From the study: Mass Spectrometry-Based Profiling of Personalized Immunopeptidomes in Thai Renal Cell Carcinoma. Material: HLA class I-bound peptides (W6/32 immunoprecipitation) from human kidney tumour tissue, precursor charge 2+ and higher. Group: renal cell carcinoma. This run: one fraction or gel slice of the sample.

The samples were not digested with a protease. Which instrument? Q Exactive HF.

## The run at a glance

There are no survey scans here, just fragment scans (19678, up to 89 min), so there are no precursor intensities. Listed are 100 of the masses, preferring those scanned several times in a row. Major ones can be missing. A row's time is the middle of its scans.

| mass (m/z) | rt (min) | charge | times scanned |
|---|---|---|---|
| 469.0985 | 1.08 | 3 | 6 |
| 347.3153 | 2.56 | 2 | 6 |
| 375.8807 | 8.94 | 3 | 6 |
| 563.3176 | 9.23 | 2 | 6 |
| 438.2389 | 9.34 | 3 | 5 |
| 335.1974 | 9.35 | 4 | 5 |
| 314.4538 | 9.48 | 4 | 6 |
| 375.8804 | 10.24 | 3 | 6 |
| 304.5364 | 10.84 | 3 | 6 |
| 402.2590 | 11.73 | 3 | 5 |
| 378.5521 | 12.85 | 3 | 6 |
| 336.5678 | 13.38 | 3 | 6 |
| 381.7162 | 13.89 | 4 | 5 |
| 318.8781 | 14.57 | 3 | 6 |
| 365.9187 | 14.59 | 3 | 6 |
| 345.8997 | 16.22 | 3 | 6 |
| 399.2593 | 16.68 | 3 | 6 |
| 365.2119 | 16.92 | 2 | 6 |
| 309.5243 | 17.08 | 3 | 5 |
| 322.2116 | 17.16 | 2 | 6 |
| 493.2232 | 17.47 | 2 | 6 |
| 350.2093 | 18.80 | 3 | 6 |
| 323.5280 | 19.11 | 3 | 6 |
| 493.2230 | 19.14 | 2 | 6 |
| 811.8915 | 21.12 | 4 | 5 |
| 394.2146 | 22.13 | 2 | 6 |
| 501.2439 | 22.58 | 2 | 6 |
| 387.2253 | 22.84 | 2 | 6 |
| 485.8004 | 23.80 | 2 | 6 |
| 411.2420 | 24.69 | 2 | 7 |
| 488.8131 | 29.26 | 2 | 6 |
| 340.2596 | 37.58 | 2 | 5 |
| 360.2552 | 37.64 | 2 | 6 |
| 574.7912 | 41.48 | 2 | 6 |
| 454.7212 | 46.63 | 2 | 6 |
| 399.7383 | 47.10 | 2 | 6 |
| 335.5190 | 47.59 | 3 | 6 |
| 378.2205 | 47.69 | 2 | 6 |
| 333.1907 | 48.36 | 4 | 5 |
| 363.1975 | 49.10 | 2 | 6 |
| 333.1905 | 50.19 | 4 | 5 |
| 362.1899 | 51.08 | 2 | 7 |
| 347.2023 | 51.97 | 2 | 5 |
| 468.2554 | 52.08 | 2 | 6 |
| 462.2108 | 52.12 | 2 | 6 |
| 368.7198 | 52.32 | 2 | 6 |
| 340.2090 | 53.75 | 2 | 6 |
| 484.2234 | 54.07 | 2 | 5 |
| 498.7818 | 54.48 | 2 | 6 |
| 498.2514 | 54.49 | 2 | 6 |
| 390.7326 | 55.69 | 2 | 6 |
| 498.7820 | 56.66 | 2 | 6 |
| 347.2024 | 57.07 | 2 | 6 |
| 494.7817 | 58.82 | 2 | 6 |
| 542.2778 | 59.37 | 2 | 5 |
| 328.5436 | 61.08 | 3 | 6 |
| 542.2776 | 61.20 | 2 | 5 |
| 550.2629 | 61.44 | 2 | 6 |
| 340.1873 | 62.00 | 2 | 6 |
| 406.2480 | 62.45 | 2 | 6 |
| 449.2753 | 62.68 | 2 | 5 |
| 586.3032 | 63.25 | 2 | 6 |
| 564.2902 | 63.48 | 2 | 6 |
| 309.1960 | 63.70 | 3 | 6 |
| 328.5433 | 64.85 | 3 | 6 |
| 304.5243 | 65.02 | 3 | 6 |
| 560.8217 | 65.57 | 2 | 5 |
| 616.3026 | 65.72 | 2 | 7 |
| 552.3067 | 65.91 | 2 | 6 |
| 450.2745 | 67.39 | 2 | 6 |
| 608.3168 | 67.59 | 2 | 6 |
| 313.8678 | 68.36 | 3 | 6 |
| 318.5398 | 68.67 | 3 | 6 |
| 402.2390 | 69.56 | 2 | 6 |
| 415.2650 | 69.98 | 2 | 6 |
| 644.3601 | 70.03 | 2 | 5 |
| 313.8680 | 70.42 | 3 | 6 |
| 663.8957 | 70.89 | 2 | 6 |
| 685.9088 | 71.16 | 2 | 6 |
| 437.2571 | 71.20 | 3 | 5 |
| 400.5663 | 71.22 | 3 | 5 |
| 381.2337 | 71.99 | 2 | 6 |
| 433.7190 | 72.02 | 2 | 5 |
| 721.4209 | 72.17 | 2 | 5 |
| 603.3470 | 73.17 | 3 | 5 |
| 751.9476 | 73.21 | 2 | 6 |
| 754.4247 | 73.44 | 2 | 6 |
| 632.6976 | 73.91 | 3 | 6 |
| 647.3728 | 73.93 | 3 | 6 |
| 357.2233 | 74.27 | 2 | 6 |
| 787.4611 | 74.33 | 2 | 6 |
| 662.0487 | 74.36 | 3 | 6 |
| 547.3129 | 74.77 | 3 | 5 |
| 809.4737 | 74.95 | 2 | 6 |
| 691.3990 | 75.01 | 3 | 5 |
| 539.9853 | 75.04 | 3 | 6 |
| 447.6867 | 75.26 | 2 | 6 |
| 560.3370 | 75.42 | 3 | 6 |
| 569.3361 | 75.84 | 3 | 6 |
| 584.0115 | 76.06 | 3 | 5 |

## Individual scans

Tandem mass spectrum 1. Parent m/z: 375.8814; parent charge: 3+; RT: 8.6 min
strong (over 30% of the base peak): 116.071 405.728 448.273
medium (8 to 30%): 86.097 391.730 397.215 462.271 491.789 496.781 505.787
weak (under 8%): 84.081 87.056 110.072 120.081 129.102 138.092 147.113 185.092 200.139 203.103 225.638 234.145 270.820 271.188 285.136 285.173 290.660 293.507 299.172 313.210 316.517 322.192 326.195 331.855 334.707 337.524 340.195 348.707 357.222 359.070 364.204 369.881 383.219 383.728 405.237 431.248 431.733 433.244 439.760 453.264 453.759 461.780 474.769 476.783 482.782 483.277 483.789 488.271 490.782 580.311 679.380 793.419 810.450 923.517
Labelled peaks: y1 (116.071) | y2 (203.103) | b2 (313.210) | b3++ (225.638) | b4++ (299.172) | b5++ (348.707) | b6 (810.450) | b6++ (405.728) | b7++ (462.271) | b8++ (505.787) | y2-H2O (185.092) | b3-NH3 (433.244) | b4-NH3 (580.311) | b4-NH3++ (290.660) | b5-NH3 (679.380) | b5-NH3++ (340.195) | b6-NH3 (793.419) | b6-NH3++ (397.215) | b7-H2O++ (453.264) | b7-NH3++ (453.759) | b8-H2O++ (496.781) | precursor-H2O+++ (369.881) | internal HF (285.136) | immonium L/I (86.097) | immonium N (87.056) | immonium H (110.072) | immonium F (120.081)
Ranked matches:
#1 RRHFVNLSP 0.99
Source protein: Scavenger receptor cysteine-rich type 1 protein M130 (CD163, Q86VB7)

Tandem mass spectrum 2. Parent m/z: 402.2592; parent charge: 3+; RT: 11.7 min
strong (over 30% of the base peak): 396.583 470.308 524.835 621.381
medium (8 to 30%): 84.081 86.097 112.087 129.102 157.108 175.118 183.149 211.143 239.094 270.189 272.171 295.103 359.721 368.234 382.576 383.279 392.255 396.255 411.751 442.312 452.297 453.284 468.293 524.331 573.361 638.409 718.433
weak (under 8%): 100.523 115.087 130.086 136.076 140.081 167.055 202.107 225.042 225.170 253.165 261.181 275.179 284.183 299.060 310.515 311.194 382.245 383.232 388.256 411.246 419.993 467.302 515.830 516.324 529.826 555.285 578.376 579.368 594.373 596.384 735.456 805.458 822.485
Labelled peaks: y1 (175.118) | y2 (272.171) | y5 (638.409) | y6 (735.456) | y6++ (368.234) | y7 (822.485) | y7++ (411.751) | y8++ (468.293) | y9++ (524.835) | b2 (270.189) | b3 (383.279) | b4 (470.308) | b5++ (284.183) | b8++ (467.302) | b9++ (515.830) | y1-H2O (157.108) | y3-NH3 (411.246) | y4-NH3 (524.331) | y5-NH3 (621.381) | y5-NH3++ (311.194) | y6-NH3 (718.433) | y6-NH3++ (359.721) | y7-NH3 (805.458) | y9-NH3++ (516.324) | b2-NH3 (253.165) | b4-H2O (452.297) | b4-NH3 (453.284) | b5-H2O++ (275.179) | a4 (442.312) | precursor-H2O+++ (396.255) | precursor-NH3+++ (396.583) | internal PL-CO (183.149) | internal PL (211.143) | immonium L/I (86.097) | immonium R-NH3 (112.087)
Ranked matches:
#1 RLLSPPLRPR 0.99
Source protein: Attractin (ATRN, O75882)

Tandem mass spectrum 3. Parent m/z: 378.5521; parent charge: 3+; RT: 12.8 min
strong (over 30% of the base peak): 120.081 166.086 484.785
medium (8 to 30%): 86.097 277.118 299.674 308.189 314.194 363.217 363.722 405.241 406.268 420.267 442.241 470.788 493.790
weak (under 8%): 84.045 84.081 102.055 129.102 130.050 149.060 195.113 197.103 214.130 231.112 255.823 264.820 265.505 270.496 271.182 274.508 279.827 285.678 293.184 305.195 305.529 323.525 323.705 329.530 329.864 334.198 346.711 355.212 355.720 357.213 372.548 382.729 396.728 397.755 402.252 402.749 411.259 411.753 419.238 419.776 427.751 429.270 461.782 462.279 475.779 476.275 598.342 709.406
Labelled peaks: y1 (166.086) | y5++ (346.711) | b2 (214.130) | b4 (442.241) | b5 (598.342) | b5++ (299.674) | b6++ (363.722) | b7++ (420.267) | b8++ (484.785) | y2-H2O (277.118) | b2-NH3 (197.103) | b6-NH3 (709.406) | b6-NH3++ (355.212) | b7-H2O++ (411.259) | b7-NH3++ (411.753) | b8-H2O++ (475.779) | b8-NH3++ (476.275) | precursor-H2O+++ (372.548) | immonium E-H2O (84.045) | immonium K-NH3 (84.081) | immonium L/I (86.097) | immonium E (102.055) | immonium F (120.081)
Ranked matches:
#1 GRLDRKIEF 0.75
#2 GRIDRKIEF 0.25
Source protein: 26S proteasome regulatory subunit 6A (PSMC3, P17980) (or a close relative)

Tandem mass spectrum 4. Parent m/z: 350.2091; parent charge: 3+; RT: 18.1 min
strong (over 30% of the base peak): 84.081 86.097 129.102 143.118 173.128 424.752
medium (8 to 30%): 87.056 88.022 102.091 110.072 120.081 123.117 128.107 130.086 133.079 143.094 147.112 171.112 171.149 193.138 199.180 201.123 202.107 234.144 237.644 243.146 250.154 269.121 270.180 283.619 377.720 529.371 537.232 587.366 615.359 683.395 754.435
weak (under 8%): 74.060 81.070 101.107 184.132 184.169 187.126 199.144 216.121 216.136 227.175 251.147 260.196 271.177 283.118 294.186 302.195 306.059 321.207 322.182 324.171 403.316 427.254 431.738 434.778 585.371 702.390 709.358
Labelled peaks: y1 (147.112) | y1++ (74.060) | y2 (234.144) | y7++ (424.752) | b2 (201.123) | b6 (702.390) | y1-H2O (129.102) | y1-NH3 (130.086) | y2-H2O (216.136) | y4-NH3 (427.254) | a2 (173.128) | immonium K-NH3 (84.081) | immonium L/I (86.097) | immonium K (101.107) | immonium F (120.081)
Ranked matches:
#1 SIFRTPISK 0.95
Source protein: Abnormal spindle-like microcephaly-associated protein (ASPM, Q8IZT6)

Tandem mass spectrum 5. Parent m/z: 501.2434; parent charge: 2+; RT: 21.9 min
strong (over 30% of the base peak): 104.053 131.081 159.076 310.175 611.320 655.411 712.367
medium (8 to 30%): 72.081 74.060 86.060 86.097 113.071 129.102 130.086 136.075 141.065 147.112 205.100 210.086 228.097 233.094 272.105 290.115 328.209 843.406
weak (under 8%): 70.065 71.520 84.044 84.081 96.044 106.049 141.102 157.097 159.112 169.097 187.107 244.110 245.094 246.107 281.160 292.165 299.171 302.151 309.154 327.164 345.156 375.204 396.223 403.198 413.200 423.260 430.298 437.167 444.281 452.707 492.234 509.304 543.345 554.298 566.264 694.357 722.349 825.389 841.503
Labelled peaks: y1 (147.112) | y2 (310.175) | y3 (423.260) | y4 (554.298) | y5 (611.320) | y6 (712.367) | y7 (843.406) | b2 (159.076) | b3 (290.115) | y1-H2O (129.102) | y1-NH3 (130.086) | y2-H2O (292.165) | y6-H2O (694.357) | y7-H2O (825.389) | y7-H2O++ (413.200) | b2-H2O (141.065) | b3-H2O (272.105) | a2 (131.081) | precursor-H2O++ (492.234) | internal TM-CO (205.100) | internal TM (233.094) | internal GML (302.151) | internal TGML (403.198) | immonium T (74.060) | immonium K-NH3 (84.081) | immonium L/I (86.097) | immonium M (104.053) | immonium Y (136.075)
Ranked matches:
#1 GTMTGMLYK 0.99
Source protein: Mitochondrial import inner membrane translocase subunit Tim23B (TIMM23B, Q5SRD1) (or a close relative)

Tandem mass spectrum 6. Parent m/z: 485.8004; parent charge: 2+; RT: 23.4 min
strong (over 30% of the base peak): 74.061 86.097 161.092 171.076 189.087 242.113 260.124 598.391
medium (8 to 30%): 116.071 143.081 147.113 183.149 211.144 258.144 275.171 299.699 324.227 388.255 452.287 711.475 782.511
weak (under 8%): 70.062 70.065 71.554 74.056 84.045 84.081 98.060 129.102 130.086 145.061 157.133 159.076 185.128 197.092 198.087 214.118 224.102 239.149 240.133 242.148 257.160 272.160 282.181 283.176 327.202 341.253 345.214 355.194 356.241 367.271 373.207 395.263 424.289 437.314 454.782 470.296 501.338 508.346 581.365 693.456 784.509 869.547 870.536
Labelled peaks: y1 (147.113) | y2 (275.171) | y3 (388.255) | y4 (501.338) | y5 (598.391) | y5++ (299.699) | y6 (711.475) | y6++ (356.241) | y7 (782.511) | y8 (869.547) | b2 (189.087) | b3 (260.124) | b4 (373.207) | y1-H2O (129.102) | y1-NH3 (130.086) | y2-H2O (257.160) | y2-NH3 (258.144) | y5-NH3 (581.365) | b2-H2O (171.076) | b3-H2O (242.113) | b4-H2O (355.194) | a1 (74.061) | a2 (161.092) | a4 (345.214) | internal AL-CO (157.133) | internal SA (159.076) | internal LP-CO (183.149) | internal AL (185.128) | internal LP (211.144) | internal IQ (242.148) | internal SAL (272.160) | internal ALP (282.181) | internal LPI (324.227) | internal ALPI (395.263) | internal LPII (437.314) | internal PIIQ (452.287) | immonium P (70.065) | immonium Q-NH3 (84.045) | immonium K-NH3 (84.081) | immonium L/I (86.097)
Ranked matches:
#1 TSALPIIQK 0.99
Source protein: Perilipin-2 (PLIN2, Q99541)

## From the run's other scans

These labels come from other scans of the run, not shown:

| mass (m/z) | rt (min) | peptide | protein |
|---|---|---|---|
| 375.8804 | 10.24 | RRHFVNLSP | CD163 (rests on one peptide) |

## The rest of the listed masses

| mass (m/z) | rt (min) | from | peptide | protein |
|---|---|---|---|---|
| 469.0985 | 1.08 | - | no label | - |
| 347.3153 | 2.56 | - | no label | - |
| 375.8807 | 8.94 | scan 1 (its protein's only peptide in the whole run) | RRHFVNLSP | CD163 (rests on one peptide) |
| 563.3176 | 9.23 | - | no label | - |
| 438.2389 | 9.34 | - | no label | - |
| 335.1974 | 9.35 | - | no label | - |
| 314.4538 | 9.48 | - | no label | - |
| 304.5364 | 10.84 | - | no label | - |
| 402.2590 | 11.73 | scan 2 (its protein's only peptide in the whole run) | RLLSPPLRPR | ATRN (rests on one peptide) |
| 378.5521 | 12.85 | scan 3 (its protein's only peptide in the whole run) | GRLDRKIEF (I or L uncertain) | PSMC3 (or a close relative) (rests on one peptide) |
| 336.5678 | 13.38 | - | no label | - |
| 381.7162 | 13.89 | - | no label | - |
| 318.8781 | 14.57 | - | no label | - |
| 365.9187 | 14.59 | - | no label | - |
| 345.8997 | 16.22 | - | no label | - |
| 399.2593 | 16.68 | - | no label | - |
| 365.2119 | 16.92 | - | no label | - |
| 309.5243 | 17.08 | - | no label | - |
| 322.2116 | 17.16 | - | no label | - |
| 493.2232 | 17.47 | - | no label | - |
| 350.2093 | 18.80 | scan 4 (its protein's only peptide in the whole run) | SIFRTPISK | ASPM (rests on one peptide) |
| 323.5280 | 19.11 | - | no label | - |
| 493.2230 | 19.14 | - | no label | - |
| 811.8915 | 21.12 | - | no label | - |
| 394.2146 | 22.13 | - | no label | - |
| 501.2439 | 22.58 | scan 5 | GTMTGMLYK | TIMM23B (or a close relative) |
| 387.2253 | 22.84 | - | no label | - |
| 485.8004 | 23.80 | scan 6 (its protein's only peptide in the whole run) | TSALPIIQK | PLIN2 (rests on one peptide) |
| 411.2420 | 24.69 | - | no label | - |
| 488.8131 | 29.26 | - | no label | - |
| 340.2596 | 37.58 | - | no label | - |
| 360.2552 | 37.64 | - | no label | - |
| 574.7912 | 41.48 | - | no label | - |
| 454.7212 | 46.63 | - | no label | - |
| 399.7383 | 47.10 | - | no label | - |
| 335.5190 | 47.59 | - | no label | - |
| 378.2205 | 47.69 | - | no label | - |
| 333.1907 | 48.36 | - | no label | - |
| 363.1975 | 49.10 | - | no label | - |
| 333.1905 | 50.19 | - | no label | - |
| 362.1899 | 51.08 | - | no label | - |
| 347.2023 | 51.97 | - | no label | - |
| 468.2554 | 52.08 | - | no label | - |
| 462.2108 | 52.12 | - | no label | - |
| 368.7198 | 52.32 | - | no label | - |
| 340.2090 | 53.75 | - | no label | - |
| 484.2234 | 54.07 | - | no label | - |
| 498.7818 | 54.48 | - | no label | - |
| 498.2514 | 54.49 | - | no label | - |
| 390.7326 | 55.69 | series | likely an ethoxylated polymer, in a series with steps of C2H4O | - |
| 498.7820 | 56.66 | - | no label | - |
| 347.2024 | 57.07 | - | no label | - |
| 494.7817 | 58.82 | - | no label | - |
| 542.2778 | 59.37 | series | likely an ethoxylated polymer, in a series with steps of C2H4O | - |
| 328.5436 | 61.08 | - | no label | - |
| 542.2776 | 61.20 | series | likely an ethoxylated polymer, in a series with steps of C2H4O | - |
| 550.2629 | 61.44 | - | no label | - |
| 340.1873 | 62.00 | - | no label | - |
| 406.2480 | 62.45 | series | likely an ethoxylated polymer, in a series with steps of C2H4O | - |
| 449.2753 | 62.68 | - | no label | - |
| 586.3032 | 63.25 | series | likely an ethoxylated polymer, in a series with steps of C2H4O | - |
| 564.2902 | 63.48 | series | likely an ethoxylated polymer, in a series with steps of C2H4O | - |
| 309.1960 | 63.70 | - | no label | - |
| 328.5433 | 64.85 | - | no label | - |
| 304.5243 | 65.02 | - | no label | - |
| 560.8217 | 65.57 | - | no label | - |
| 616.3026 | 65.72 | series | likely an ethoxylated polymer, in a series with steps of C2H4O | - |
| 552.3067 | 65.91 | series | likely an ethoxylated polymer, in a series with steps of C2H4O | - |
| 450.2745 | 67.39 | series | likely an ethoxylated polymer, in a series with steps of C2H4O | - |
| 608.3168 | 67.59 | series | likely an ethoxylated polymer, in a series with steps of C2H4O | - |
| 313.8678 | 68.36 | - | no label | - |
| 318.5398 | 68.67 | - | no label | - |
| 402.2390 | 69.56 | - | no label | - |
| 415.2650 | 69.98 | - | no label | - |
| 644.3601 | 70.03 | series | likely an ethoxylated polymer, in a series with steps of C2H4O | - |
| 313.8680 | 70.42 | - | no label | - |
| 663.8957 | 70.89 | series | likely an ethoxylated polymer, in a series with steps of C2H4O | - |
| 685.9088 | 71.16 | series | likely an ethoxylated polymer, in a series with steps of C2H4O | - |
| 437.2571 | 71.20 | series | likely an ethoxylated polymer, in a series with steps of C2H4O | - |
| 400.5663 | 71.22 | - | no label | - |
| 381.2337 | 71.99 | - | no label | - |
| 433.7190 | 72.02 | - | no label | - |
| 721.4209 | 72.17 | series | likely an ethoxylated polymer, in a series with steps of C2H4O | - |
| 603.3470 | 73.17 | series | likely an ethoxylated polymer, in a series with steps of C2H4O | - |
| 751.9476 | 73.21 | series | likely an ethoxylated polymer, in a series with steps of C2H4O | - |
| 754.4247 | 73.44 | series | likely an ethoxylated polymer, in a series with steps of C2H4O | - |
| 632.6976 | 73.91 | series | likely an ethoxylated polymer, in a series with steps of C2H4O | - |
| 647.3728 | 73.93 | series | likely an ethoxylated polymer, in a series with steps of C2H4O | - |
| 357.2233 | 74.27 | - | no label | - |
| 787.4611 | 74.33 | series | likely an ethoxylated polymer, in a series with steps of C2H4O | - |
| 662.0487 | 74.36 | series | likely an ethoxylated polymer, in a series with steps of C2H4O | - |
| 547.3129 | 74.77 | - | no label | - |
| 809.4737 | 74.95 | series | likely an ethoxylated polymer, in a series with steps of C2H4O | - |
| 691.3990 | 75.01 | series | likely an ethoxylated polymer, in a series with steps of C2H4O | - |
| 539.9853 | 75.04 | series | likely an ethoxylated polymer, in a series with steps of C2H4O | - |
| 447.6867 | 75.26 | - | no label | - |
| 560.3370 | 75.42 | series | likely an ethoxylated polymer, in a series with steps of C2H4O | - |
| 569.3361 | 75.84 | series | likely an ethoxylated polymer, in a series with steps of C2H4O | - |
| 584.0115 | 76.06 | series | likely an ethoxylated polymer, in a series with steps of C2H4O | - |

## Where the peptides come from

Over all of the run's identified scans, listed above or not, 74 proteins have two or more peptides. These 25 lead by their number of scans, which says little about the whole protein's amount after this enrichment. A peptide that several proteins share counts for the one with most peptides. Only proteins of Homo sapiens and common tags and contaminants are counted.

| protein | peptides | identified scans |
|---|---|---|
| Mitochondrial import inner membrane translocase subunit Tim23B (TIMM23B, Q5SRD1) (or a close relative) | 2 | 30 |
| Protein transport protein Sec23B (SEC23B, Q15437) | 2 | 16 |
| L-lactate dehydrogenase A chain (LDHA, P00338) | 2 | 12 |
| Albumin (ALB, P02769, Bos taurus), a common contaminant | 8 | 10 |
| Talin-1 (TLN1, Q9Y490) | 4 | 9 |
| Cytoplasmic dynein 1 heavy chain 1 (DYNC1H1, Q14204) | 4 | 8 |
| Beta-2-microglobulin (B2M, P61769) | 3 | 8 |
| Neuroblast differentiation-associated protein AHNAK (AHNAK, Q09666) | 2 | 8 |
| Histone H2B type 1-D (H2BC5, P58876) (or a close relative) | 2 | 7 |
| Proteasome subunit beta type-3 (PSMB3, P49720) | 2 | 7 |
| Pyrin and HIN domain-containing protein 1 (PYHIN1, Q6K0P9) (or a close relative) | 2 | 7 |
| Small ribosomal subunit protein uS14 (RPS29, P62273) | 2 | 7 |
| Phospholipid transfer protein (PLTP, P55058) | 2 | 7 |
| Fibrinogen gamma chain (FGG, P02679) | 3 | 6 |
| Cytoskeleton-associated protein 5 (CKAP5, Q14008) | 2 | 6 |
| Fructose-bisphosphate aldolase A (ALDOA, P04075) | 2 | 6 |
| Hemoglobin subunit alpha (HBA1, P69905) | 2 | 6 |
| Serine/threonine-protein kinase RIO2 (RIOK2, Q9BVS4) | 2 | 6 |
| Large ribosomal subunit protein eL8 (RPL7A, P62424) | 2 | 6 |
| Vimentin (VIM, P08670) | 4 | 5 |
| Protein numb homolog (NUMB, P49757) | 3 | 5 |
| Carboxypeptidase E (CPE, P16870) | 2 | 5 |
| Vesicular integral-membrane protein VIP36 (LMAN2, Q12907) | 2 | 5 |
| Probable ATP-dependent RNA helicase DDX6 (DDX6, P26196) | 2 | 5 |
| Dehydrodolichyl diphosphate synthase complex subunit NUS1 (NUS1, Q96E22) | 2 | 5 |